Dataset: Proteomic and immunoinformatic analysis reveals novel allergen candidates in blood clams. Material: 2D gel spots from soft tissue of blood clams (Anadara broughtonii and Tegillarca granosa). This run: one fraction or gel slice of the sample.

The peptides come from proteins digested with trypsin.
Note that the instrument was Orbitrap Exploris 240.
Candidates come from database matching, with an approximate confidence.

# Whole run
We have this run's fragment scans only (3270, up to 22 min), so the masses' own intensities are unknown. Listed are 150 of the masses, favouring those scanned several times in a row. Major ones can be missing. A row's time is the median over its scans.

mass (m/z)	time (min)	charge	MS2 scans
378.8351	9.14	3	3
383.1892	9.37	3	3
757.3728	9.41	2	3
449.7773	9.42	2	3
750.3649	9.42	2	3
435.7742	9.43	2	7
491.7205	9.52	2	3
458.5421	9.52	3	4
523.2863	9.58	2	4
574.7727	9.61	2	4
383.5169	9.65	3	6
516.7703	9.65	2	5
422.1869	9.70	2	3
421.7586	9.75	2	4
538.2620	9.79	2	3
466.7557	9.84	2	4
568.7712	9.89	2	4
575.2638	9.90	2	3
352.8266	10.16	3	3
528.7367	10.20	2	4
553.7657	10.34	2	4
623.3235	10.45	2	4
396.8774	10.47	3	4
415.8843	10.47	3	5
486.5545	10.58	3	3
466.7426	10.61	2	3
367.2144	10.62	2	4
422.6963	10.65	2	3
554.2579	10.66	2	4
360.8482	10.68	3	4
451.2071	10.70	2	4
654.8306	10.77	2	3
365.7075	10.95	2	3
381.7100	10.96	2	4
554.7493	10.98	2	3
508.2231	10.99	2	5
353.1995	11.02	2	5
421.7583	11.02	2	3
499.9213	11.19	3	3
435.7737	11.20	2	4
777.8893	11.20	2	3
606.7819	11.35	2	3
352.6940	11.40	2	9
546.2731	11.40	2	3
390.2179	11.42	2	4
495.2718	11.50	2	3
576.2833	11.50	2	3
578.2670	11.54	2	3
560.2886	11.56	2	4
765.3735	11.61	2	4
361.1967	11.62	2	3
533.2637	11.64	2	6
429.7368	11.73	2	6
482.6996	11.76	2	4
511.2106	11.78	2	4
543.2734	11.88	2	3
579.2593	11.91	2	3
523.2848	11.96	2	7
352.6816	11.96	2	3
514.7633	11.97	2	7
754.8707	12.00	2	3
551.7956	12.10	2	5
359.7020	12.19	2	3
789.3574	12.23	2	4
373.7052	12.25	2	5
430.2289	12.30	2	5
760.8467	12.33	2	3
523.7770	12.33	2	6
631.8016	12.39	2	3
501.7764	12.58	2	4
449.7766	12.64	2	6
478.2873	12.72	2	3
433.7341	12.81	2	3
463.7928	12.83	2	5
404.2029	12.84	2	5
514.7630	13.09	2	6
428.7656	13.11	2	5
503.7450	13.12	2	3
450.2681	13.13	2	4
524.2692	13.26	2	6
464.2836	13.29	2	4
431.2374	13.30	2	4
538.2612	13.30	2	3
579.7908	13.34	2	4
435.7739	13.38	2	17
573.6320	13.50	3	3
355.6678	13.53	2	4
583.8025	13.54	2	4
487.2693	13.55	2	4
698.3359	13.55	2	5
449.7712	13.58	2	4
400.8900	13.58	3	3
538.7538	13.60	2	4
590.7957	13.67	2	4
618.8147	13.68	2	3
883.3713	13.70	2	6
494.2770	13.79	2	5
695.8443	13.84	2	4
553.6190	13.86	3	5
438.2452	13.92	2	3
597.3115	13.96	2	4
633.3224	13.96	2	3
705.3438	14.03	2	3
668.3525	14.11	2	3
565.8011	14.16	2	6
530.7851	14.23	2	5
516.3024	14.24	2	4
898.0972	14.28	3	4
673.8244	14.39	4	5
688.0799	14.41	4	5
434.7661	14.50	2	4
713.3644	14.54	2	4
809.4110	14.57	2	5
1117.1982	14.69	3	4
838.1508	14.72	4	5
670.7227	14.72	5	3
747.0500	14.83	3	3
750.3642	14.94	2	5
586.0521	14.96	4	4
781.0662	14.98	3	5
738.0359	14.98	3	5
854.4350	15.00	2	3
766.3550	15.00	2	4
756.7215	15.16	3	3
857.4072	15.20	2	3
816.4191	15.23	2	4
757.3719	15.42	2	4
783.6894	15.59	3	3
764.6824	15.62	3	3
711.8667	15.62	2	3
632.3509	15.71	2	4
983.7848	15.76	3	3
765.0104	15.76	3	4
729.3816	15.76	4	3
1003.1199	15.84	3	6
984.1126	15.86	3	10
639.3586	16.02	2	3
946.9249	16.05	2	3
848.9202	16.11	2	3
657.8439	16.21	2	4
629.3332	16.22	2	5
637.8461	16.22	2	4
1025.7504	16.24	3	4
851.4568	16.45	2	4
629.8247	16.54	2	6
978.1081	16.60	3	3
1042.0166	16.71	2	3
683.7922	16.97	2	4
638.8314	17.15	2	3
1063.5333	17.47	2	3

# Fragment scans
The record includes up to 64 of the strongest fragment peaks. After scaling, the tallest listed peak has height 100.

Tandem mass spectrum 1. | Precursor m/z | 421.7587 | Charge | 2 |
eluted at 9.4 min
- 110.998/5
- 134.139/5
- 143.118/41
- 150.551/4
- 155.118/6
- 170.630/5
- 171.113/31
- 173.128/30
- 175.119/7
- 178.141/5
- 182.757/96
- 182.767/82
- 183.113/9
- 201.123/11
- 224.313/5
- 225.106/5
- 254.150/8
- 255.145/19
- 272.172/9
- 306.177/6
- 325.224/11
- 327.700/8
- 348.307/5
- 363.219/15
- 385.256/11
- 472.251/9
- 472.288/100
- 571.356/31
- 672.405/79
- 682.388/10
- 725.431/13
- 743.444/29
Shortlist:
1) VATVSLPR | 99%
What each peak is:
143.118 a2
171.113 b2
173.128 int TV-CO
175.119 y1
183.113 int TV-H2O
201.123 int TV
254.150 b3-H2O
255.145 y2-NH3
272.172 y2
327.700 y6-H2O++
363.219 y7-H2O++
385.256 y3
472.288 y4
672.405 y6
725.431 y7-H2O
743.444 y7

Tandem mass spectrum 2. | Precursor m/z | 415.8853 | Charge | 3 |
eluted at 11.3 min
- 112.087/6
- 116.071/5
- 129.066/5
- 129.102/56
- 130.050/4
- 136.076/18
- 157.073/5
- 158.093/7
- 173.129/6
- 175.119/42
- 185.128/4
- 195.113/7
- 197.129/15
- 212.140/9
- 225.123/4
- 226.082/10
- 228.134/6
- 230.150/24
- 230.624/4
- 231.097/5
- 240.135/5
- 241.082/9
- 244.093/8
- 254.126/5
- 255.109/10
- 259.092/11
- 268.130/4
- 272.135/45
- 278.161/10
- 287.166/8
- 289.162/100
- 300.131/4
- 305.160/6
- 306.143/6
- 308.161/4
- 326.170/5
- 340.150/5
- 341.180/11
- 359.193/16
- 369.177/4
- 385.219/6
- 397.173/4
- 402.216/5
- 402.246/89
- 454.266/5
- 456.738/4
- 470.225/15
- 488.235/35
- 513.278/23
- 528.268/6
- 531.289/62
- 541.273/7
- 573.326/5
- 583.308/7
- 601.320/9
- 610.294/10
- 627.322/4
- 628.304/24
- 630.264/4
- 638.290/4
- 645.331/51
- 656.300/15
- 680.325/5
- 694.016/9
Shortlist:
1) TKEEINELNR | 99%
What each peak is:
112.087 R-NH3 immonium
158.093 y1-NH3
175.119 y1
212.140 b2-H2O
226.082 int NE-H2O
228.134 int IN
230.150 b2
231.097 int EE-CO
241.082 int EE-H2O
244.093 int NE
259.092 int EE
272.135 y2-NH3
289.162 y2
341.180 b3-H2O
359.193 b3
385.219 y3-NH3
402.246 y3
470.225 b4-H2O
488.235 b4
513.278 y4-H2O
531.289 y4
573.326 a5
583.308 b5-H2O
601.320 b5
627.322 y5-H2O
628.304 y5-NH3
645.331 y5

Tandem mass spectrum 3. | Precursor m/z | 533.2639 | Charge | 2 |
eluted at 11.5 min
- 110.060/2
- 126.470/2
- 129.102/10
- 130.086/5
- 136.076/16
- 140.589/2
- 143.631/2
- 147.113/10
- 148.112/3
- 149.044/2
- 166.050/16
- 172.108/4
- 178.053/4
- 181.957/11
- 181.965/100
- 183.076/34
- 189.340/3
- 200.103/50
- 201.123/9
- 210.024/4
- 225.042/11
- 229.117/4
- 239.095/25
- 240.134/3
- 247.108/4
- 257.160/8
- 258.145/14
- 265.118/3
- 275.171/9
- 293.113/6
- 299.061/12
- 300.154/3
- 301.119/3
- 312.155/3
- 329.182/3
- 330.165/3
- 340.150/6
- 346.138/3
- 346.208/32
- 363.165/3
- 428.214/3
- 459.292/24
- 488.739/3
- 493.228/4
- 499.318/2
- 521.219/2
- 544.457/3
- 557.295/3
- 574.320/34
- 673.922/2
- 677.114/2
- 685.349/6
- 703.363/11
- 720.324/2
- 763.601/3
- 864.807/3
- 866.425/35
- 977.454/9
Shortlist:
1) AQYEDIAQK | 99%
What each peak is:
129.102 y1-H2O
130.086 y1-NH3
136.076 Y immonium
147.113 y1
172.108 a2
183.076 b2-NH3
200.103 b2
201.123 int DI-CO
229.117 int DI
257.160 y2-H2O
258.145 y2-NH3
265.118 int YE-CO
275.171 y2
293.113 int YE
300.154 int DIA
329.182 y3-NH3
346.138 b3-NH3
346.208 y3
363.165 b3
428.214 int DIAQ
459.292 y4
488.739 y8-H2O++
557.295 y5-NH3
574.320 y5
685.349 y6-H2O
703.363 y6
720.324 b6
866.425 y7
977.454 y8-NH3

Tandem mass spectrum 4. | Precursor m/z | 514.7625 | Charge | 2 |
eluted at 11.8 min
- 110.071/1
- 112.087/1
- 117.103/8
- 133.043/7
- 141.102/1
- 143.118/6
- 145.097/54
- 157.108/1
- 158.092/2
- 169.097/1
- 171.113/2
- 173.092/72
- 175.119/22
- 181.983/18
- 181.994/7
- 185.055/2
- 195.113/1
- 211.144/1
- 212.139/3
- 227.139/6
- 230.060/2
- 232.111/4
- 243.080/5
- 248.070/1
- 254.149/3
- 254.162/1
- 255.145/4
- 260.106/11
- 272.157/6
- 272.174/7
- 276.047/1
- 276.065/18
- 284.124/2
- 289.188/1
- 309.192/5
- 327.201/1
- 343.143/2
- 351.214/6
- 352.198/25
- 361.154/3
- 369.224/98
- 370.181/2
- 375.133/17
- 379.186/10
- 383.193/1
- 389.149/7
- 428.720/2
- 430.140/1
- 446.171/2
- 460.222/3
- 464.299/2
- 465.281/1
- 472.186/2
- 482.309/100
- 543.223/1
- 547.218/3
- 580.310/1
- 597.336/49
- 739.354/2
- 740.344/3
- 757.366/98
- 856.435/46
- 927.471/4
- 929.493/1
Shortlist:
1) TAVC[Carbamidomethyl]DIPPR | 99%
What each peak is:
112.087 R-NH3 immonium
133.043 C(cam) immonium
143.118 int AV-CO
145.097 a2
157.108 y1-H2O
158.092 y1-NH3
171.113 int AV
173.092 b2
175.119 y1
195.113 int PP
211.144 int IP
232.111 int VC[Carbamidomethyl]-CO
248.070 int C[Carbamidomethyl]D-CO
254.149 b3-H2O
254.162 y2-H2O
255.145 y2-NH3
260.106 int VC[Carbamidomethyl]
272.174 y2
276.065 int C[Carbamidomethyl]D
351.214 y3-H2O
352.198 y3-NH3
369.224 y3
370.181 y6-H2O++
375.133 int VC[Carbamidomethyl]D
379.186 y6++
389.149 int C[Carbamidomethyl]DI
428.720 y7++
446.171 int AVC[Carbamidomethyl]D
464.299 y4-H2O
465.281 y4-NH3
482.309 y4
547.218 b5
580.310 y5-NH3
597.336 y5
740.344 y6-NH3
856.435 y7
927.471 y8

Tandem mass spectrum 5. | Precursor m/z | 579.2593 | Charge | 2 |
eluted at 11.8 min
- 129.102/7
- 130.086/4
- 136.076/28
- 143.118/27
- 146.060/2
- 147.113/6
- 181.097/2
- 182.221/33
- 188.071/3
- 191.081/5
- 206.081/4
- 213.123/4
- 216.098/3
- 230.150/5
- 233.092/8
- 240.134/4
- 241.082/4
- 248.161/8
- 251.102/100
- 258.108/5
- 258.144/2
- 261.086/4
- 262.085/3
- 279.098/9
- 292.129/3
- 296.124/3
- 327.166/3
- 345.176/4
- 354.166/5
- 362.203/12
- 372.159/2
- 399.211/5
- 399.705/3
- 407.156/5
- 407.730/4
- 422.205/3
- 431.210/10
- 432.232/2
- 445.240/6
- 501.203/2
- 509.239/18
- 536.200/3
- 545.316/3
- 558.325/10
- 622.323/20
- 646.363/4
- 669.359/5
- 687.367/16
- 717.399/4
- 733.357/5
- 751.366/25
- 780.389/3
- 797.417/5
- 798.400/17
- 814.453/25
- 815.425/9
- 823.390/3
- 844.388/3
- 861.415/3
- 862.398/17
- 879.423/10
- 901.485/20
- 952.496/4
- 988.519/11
Shortlist:
1) DYQELM[Oxidation]NTK | 99%
What each peak is:
129.102 y1-H2O
130.086 y1-NH3
136.076 Y immonium
147.113 y1
216.098 int NT
230.150 y2-H2O
248.161 y2
251.102 a2
258.108 int QE
261.086 b2-H2O
262.085 int M[Oxidation]N
279.098 b2
292.129 int YQ
345.176 y3-NH3
362.203 y3
407.156 b3
431.210 y7-H2O++
445.240 y4-CH4SO
509.239 y4
536.200 b4
558.325 y5-CH4SO
622.323 y5
687.367 y6-CH4SO
733.357 y6-H2O
751.366 y6
815.425 y7-CH4SO
861.415 y7-H2O
862.398 y7-NH3
879.423 y7

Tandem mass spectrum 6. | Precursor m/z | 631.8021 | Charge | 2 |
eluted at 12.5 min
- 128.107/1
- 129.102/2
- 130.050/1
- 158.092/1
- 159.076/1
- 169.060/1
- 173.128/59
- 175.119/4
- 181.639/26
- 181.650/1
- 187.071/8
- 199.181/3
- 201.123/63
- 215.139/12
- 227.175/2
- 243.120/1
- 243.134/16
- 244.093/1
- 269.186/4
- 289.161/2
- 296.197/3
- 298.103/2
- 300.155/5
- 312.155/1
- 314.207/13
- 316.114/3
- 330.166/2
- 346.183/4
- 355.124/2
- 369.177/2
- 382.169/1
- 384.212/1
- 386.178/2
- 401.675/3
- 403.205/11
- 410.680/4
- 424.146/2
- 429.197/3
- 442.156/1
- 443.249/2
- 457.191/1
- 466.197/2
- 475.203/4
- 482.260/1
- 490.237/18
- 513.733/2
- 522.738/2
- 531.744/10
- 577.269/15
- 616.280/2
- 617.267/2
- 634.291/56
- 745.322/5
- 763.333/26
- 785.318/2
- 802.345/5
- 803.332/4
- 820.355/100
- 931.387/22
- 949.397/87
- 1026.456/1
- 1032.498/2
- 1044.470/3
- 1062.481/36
Shortlist:
1) SLLEGEGSSGGGGR | 99%
What each peak is:
158.092 y1-NH3
159.076 int EG-CO
169.060 int EG-H2O
173.128 a2
175.119 y1
187.071 int EG
199.181 int LL-CO
201.123 b2
215.139 int LE-CO
227.175 int LL
243.134 int LE
244.093 int GEG
289.161 y3
296.197 b3-H2O
298.103 int EGE-H2O
300.155 int LEG
314.207 b3
316.114 int EGE
346.183 y4
382.169 y9++
386.178 y5-NH3
401.675 y10-H2O++
403.205 y5
410.680 y10++
429.197 int LEGE
443.249 b4
466.197 y11-H2O++
475.203 y11++
482.260 b5-H2O
490.237 y6
522.738 y12-H2O++
531.744 y12++
577.269 y7
616.280 y8-H2O
617.267 y8-NH3
634.291 y8
745.322 y9-H2O
763.333 y9
802.345 y10-H2O
803.332 y10-NH3
820.355 y10
931.387 y11-H2O
949.397 y11
1044.470 y12-H2O
1062.481 y12

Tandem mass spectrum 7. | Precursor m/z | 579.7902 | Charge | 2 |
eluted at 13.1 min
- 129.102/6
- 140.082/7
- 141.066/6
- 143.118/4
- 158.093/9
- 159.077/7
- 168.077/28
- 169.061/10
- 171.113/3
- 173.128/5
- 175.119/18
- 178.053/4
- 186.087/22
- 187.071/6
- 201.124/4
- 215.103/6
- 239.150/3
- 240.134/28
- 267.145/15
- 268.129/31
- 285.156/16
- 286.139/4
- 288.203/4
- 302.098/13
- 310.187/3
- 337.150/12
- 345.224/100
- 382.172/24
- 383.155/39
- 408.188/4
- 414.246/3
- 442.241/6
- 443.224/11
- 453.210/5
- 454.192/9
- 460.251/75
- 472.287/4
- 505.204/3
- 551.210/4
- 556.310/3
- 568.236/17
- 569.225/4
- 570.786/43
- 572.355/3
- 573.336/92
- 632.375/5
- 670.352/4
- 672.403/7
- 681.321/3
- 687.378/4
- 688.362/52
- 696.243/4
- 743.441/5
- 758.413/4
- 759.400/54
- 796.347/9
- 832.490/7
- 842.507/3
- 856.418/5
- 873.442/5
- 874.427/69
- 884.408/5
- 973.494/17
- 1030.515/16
Shortlist:
1) QGVDADIN[Deamidated]GLR | 99%
What each peak is:
143.118 int GL-CO
158.093 a2
159.077 int DA-CO
168.077 b2-H2O
169.061 b2-NH3
171.113 int GL
175.119 y1
186.087 b2
187.071 int DA
215.103 int VD
267.145 b3-H2O
268.129 b3-NH3
285.156 b3
286.139 int VDA
288.203 y2
302.098 int DAD
345.224 y3
382.172 b4-H2O
383.155 b4-NH3
442.241 y4-H2O
443.224 y4-NH3
453.210 b5-H2O
454.192 b5-NH3
460.251 y4
556.310 y5-NH3
568.236 b6-H2O
569.225 b6-NH3
570.786 prec-H2O++
573.336 y5
670.352 y6-H2O
681.321 b7-H2O
688.362 y6
759.400 y7
796.347 b8-H2O
856.418 y8-H2O
874.427 y8
973.494 y9
1030.515 y10

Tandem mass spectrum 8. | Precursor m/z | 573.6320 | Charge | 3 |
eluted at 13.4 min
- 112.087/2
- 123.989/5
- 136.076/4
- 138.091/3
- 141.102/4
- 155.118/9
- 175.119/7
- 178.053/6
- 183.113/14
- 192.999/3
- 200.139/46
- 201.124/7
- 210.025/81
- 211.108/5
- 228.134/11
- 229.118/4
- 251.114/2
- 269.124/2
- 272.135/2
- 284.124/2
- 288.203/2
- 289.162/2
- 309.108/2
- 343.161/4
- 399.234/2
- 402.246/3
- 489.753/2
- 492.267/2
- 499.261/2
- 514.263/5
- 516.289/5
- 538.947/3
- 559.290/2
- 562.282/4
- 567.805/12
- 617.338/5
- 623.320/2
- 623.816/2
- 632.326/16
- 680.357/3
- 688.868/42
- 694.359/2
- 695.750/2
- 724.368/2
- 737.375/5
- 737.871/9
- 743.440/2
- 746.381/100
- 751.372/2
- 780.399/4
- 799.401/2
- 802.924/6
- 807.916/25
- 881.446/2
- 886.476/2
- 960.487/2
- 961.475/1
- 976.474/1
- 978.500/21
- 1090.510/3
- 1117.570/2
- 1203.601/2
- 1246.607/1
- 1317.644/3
Shortlist:
1) NLDIERPTYTNLNR | 45%
2) NIDIERPTYTNLNR | 45%
3) NLDIERPTYTNINR | 5%
What each peak is, taking the likeliest candidate:
112.087 R-NH3 immonium
136.076 Y immonium
175.119 y1
200.139 a2
201.124 int LD-CO
211.108 b2-NH3
228.134 b2
229.118 int LD
272.135 y2-NH3
289.162 y2
343.161 b3
399.234 int IER
402.246 y3
489.753 y8++
499.261 y4-NH3
514.263 int DIER
516.289 y4
559.290 y9-NH3++
567.805 y9++
617.338 y5
623.320 y10-H2O++
623.816 y10-NH3++
632.326 y10++
680.357 y11-NH3++
688.868 y11++
724.368 b6-NH3
737.375 y12-H2O++
737.871 y12-NH3++
746.381 y12++
780.399 y6
802.924 y13++
881.446 y7
960.487 y8-H2O
961.475 y8-NH3
978.500 y8
1117.570 y9-NH3
1203.601 b10
1246.607 y10-NH3
1317.644 b11

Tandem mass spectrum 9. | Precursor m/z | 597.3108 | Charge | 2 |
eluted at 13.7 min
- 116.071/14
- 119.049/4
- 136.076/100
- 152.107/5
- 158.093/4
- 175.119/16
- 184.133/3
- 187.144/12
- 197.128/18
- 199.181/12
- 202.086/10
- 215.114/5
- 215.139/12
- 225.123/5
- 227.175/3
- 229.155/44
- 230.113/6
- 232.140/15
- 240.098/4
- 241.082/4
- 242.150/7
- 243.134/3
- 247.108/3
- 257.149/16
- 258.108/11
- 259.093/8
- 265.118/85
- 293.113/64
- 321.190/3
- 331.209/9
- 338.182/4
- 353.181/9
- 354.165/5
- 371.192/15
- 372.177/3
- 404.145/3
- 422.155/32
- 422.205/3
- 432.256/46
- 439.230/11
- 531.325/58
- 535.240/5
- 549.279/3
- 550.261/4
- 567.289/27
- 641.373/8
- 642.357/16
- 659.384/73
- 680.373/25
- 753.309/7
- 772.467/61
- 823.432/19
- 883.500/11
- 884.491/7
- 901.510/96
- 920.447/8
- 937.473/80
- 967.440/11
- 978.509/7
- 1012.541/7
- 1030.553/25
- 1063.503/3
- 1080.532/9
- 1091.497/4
Shortlist:
1) YEELQVTVGR | 99%
What each peak is:
136.076 Y immonium
158.093 y1-NH3
175.119 y1
215.114 y2-NH3
215.139 int EL-CO
225.123 int EL-H2O
232.140 y2
241.082 int EE-H2O
242.150 int LQ
243.134 int EL
259.093 int EE
265.118 a2
293.113 b2
321.190 y6-H2O++
331.209 y3
353.181 int ELQ-H2O
354.165 int EEL-H2O
371.192 int ELQ
372.177 int EEL
404.145 b3-H2O
422.155 b3
432.256 y4
531.325 y5
535.240 b4
641.373 y6-H2O
642.357 y6-NH3
659.384 y6
772.467 y7
883.500 y8-H2O
884.491 y8-NH3
901.510 y8
1012.541 y9-H2O
1030.553 y9

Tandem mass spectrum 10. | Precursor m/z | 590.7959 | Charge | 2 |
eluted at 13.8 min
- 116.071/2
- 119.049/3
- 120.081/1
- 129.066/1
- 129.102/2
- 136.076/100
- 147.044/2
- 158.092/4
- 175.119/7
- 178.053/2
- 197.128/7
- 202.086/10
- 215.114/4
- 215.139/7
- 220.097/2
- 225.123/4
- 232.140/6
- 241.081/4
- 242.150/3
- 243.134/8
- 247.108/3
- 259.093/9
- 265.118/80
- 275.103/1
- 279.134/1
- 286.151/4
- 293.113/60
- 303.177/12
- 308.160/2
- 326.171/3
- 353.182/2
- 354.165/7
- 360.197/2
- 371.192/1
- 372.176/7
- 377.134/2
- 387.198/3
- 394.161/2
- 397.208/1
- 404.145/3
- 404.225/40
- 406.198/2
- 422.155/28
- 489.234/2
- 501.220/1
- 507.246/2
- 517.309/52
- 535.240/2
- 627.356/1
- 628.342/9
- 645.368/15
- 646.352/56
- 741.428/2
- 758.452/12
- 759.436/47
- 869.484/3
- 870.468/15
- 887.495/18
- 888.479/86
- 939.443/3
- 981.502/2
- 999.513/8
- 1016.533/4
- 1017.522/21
Shortlist:
1) YEELQ[Deamidated]ITAGR | 98%
What each peak is:
129.066 int AG
136.076 Y immonium
158.092 y1-NH3
175.119 y1
197.128 int IT-H2O
215.114 y2-NH3
215.139 int IT
225.123 int EL-H2O
232.140 y2
241.081 int EE-H2O
243.134 int EL
259.093 int EE
265.118 a2
275.103 b2-H2O
286.151 y3-NH3
293.113 b2
303.177 y3
354.165 int EEL-H2O
372.176 int EEL
387.198 y4-NH3
394.161 a3
404.145 b3-H2O
404.225 y4
422.155 b3
501.220 int EELQ[Deamidated]
507.246 a4
517.309 y5
535.240 b4
628.342 y6-H2O
646.352 y6
741.428 y7-H2O
759.436 y7
870.468 y8-H2O
888.479 y8
999.513 y9-H2O
1017.522 y9

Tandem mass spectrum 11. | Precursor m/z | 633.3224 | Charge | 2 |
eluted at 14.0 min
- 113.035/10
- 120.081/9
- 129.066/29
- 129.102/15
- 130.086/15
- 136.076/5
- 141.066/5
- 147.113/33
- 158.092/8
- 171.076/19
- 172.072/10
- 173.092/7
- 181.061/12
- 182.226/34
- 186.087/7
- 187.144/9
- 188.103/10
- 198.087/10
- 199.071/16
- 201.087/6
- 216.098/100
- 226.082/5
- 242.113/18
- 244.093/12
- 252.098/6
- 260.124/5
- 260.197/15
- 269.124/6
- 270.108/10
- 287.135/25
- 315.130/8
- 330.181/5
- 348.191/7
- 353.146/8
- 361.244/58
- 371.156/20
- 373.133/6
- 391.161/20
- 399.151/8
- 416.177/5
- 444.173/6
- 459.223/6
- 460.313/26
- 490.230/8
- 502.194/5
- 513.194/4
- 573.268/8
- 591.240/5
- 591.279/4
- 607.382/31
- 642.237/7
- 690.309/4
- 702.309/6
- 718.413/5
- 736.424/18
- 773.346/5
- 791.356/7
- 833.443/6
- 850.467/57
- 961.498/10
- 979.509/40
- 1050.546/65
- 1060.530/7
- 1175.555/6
Shortlist:
1) TNAENEFVTIK | 99%
What each peak is:
120.081 F immonium
129.102 y1-H2O
130.086 y1-NH3
147.113 y1
158.092 int NA-CO
173.092 int AE-CO
186.087 int NA
188.103 a2
198.087 b2-H2O
199.071 b2-NH3
201.087 int AE
216.098 b2
226.082 int EN-H2O
244.093 int EN
260.197 y2
269.124 b3-H2O
270.108 b3-NH3
287.135 b3
315.130 int NAE
330.181 int FVT-H2O
348.191 int FVT
361.244 y3
373.133 int ENE
391.161 int NEF
399.151 b4-NH3
416.177 b4
444.173 int AENE
460.313 y4
490.230 int NEFV
513.194 b5-NH3
607.382 y5
642.237 b6-NH3
718.413 y6-H2O
736.424 y6
833.443 y7-NH3
850.467 y7
961.498 y8-H2O
979.509 y8
1050.546 y9

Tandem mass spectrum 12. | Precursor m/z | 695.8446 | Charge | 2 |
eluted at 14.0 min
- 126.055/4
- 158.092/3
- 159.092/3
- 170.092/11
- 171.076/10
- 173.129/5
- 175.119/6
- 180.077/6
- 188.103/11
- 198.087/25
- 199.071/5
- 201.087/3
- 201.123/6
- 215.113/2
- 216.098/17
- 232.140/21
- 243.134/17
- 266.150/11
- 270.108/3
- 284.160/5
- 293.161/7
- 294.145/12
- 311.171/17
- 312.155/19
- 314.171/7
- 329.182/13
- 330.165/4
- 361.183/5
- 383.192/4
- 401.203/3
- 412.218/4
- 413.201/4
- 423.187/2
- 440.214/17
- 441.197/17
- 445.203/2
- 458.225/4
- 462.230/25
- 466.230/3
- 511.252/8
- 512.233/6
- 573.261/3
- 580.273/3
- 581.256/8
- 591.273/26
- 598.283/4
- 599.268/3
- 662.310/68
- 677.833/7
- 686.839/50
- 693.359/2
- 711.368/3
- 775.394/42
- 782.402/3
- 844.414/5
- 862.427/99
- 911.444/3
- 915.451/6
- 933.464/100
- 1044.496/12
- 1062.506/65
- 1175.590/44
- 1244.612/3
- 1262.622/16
Shortlist:
1) QSLEASLAETEGR | 99%
What each peak is:
158.092 y1-NH3
173.129 int SL-CO
175.119 y1
188.103 a2
198.087 b2-H2O
199.071 b2-NH3
201.087 int EA
201.123 int SL
215.113 y2-NH3
216.098 b2
232.140 y2
243.134 int LE
311.171 b3-H2O
312.155 b3-NH3
314.171 int LEA
329.182 b3
330.165 int SLE
361.183 y3
401.203 int SLEA
440.214 b4-H2O
441.197 b4-NH3
445.203 y4-NH3
458.225 b4
462.230 y4
511.252 b5-H2O
512.233 b5-NH3
573.261 y5-H2O
591.273 y5
598.283 b6-H2O
599.268 b6-NH3
662.310 y6
686.839 prec-H2O++
711.368 b7-H2O
775.394 y7
782.402 b8-H2O
844.414 y8-H2O
862.427 y8
911.444 b9-H2O
915.451 y9-H2O
933.464 y9
1044.496 y10-H2O
1062.506 y10
1175.590 y11
1244.612 y12-H2O
1262.622 y12

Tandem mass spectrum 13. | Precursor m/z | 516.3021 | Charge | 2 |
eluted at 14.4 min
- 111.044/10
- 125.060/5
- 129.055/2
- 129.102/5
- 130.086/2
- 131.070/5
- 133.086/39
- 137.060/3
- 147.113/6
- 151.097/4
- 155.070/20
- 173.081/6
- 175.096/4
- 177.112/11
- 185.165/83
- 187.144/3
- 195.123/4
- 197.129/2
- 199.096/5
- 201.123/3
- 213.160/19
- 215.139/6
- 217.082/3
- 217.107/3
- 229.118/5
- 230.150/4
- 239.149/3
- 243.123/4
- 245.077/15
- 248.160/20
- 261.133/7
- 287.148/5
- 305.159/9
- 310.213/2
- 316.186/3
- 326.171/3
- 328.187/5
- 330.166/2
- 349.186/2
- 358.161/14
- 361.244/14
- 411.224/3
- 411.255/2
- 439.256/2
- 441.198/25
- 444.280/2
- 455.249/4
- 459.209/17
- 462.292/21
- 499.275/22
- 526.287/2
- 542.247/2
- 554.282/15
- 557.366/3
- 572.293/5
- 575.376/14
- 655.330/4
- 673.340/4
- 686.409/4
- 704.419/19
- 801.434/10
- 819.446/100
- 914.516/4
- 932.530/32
Shortlist:
1) VLDELTLTK | 99%
What each peak is:
129.102 y1-H2O
130.086 y1-NH3
147.113 y1
185.165 a2
187.144 int LT-CO
197.129 int LT-H2O
201.123 int LD-CO
213.160 b2
215.139 int LT
217.082 int DE-CO
229.118 int LD
230.150 y2-H2O
245.077 int DE
248.160 y2
316.186 int TLT
328.187 b3
358.161 int LDE
361.244 y3
444.280 y4-H2O
459.209 int DELT
462.292 y4
557.366 y5-H2O
575.376 y5
686.409 y6-H2O
704.419 y6
801.434 y7-H2O
819.446 y7
914.516 y8-H2O
932.530 y8

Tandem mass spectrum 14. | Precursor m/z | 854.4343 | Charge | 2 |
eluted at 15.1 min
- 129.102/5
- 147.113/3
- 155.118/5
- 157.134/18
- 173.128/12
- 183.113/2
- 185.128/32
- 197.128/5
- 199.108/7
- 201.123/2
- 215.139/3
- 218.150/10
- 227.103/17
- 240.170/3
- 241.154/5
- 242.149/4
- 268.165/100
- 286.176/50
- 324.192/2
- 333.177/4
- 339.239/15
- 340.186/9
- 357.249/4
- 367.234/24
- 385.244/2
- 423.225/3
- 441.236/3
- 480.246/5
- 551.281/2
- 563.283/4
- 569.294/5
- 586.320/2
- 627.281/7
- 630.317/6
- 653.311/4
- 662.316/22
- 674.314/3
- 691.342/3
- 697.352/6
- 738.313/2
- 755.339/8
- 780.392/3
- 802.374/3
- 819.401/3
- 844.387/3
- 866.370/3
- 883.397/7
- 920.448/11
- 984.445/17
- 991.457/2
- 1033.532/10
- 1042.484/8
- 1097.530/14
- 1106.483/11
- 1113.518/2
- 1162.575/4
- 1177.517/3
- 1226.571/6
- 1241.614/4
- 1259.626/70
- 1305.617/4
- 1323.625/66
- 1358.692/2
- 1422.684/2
Shortlist:
1) ALTVPELTQQM[Oxidation]FDAK | 85%
2) AITVPELTQQM[Oxidation]FDAK | 10%
What each peak is, taking the likeliest candidate:
129.102 y1-H2O
147.113 y1
157.134 a2
185.128 b2
197.128 int VP
199.108 int PE-CO
201.123 y2-NH3
215.139 int LT
218.150 y2
227.103 int PE
268.165 b3-H2O
286.176 b3
333.177 y3
340.186 int PEL
357.249 a4
367.234 b4-H2O
385.244 b4
441.236 int PELT
480.246 y4
563.283 y5-CH4SO
569.294 int PELTQ
627.281 y5
630.317 y11-CH4SO++
653.311 y11-H2O++
662.316 y11++
691.342 y6-CH4SO
697.352 int PELTQQ
738.313 y6-NH3
755.339 y6
819.401 y7-CH4SO
866.370 y7-NH3
883.397 y7
920.448 y8-CH4SO
984.445 y8
1033.532 y9-CH4SO
1097.530 y9
1162.575 y10-CH4SO
1226.571 y10
1259.626 y11-CH4SO
1305.617 y11-H2O
1323.625 y11
1358.692 y12-CH4SO
1422.684 y12

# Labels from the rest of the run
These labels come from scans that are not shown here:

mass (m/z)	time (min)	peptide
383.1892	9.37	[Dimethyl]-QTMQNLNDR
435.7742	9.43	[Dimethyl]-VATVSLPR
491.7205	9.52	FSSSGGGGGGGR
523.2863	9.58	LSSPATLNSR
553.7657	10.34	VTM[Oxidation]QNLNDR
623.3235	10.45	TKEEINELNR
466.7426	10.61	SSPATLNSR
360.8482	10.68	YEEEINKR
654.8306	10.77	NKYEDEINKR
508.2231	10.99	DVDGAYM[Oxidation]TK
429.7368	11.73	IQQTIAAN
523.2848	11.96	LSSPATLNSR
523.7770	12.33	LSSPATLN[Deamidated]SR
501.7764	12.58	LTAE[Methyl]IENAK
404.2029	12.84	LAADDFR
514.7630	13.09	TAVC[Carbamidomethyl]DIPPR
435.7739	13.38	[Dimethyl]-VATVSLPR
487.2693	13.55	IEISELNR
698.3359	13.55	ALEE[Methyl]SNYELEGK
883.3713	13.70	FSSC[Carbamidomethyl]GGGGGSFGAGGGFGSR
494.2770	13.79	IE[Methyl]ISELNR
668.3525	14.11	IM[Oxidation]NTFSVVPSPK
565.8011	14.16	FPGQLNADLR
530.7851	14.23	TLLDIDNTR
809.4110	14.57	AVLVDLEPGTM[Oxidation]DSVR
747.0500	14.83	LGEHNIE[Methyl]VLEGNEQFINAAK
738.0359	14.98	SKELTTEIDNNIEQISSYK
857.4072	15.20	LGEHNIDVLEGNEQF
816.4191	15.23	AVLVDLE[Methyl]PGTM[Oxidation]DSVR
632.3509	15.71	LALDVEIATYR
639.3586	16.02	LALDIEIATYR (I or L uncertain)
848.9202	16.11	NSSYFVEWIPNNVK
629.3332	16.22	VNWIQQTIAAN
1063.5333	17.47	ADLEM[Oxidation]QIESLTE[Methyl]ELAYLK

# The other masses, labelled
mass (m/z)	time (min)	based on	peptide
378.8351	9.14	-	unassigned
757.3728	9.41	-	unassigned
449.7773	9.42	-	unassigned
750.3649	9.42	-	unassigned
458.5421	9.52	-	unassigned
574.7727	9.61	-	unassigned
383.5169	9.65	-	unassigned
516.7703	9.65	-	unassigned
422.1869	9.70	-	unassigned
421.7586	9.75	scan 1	VATVSLPR
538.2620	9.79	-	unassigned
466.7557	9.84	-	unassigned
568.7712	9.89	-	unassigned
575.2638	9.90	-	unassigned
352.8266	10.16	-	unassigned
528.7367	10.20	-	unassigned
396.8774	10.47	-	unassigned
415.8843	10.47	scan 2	TKEEINELNR
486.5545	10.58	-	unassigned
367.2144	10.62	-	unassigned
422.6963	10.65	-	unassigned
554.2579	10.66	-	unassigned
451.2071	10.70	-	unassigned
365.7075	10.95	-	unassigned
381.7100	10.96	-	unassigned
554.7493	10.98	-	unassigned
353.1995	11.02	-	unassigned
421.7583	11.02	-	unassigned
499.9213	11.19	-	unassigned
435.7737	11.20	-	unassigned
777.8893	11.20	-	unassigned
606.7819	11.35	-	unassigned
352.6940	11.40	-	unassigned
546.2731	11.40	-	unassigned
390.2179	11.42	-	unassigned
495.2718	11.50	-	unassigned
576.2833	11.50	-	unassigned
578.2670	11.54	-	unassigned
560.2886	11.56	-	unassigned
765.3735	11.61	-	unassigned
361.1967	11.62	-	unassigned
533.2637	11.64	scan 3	AQYEDIAQK
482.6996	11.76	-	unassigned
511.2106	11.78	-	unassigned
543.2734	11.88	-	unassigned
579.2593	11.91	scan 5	DYQELM[Oxidation]NTK
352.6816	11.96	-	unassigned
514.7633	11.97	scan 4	TAVC[Carbamidomethyl]DIPPR
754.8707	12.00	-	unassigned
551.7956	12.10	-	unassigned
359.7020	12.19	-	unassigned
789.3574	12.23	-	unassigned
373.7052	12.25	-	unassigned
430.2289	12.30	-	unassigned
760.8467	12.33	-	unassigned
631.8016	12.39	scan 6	SLLEGEGSSGGGGR
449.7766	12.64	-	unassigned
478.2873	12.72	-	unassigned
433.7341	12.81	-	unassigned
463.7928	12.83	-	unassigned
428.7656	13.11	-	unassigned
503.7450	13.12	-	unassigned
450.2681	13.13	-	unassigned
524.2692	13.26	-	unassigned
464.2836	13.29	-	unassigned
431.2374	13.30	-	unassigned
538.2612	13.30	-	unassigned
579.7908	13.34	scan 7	QGVDADIN[Deamidated]GLR
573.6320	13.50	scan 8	NLDIERPTYTNLNR (I or L uncertain)
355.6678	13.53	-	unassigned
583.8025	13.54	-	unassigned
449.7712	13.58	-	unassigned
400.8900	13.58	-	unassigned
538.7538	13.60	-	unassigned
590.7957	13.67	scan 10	YEELQ[Deamidated]ITAGR
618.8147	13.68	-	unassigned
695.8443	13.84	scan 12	QSLEASLAETEGR
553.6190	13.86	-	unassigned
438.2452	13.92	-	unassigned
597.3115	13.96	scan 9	YEELQVTVGR
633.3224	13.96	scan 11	TNAENEFVTIK
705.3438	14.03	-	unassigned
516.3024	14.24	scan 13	VLDELTLTK
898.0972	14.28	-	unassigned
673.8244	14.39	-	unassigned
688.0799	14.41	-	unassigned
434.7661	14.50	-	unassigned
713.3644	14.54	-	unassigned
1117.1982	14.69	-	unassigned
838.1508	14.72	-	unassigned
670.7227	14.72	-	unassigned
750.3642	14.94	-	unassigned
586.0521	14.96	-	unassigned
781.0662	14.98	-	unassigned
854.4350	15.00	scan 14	ALTVPELTQQM[Oxidation]FDAK
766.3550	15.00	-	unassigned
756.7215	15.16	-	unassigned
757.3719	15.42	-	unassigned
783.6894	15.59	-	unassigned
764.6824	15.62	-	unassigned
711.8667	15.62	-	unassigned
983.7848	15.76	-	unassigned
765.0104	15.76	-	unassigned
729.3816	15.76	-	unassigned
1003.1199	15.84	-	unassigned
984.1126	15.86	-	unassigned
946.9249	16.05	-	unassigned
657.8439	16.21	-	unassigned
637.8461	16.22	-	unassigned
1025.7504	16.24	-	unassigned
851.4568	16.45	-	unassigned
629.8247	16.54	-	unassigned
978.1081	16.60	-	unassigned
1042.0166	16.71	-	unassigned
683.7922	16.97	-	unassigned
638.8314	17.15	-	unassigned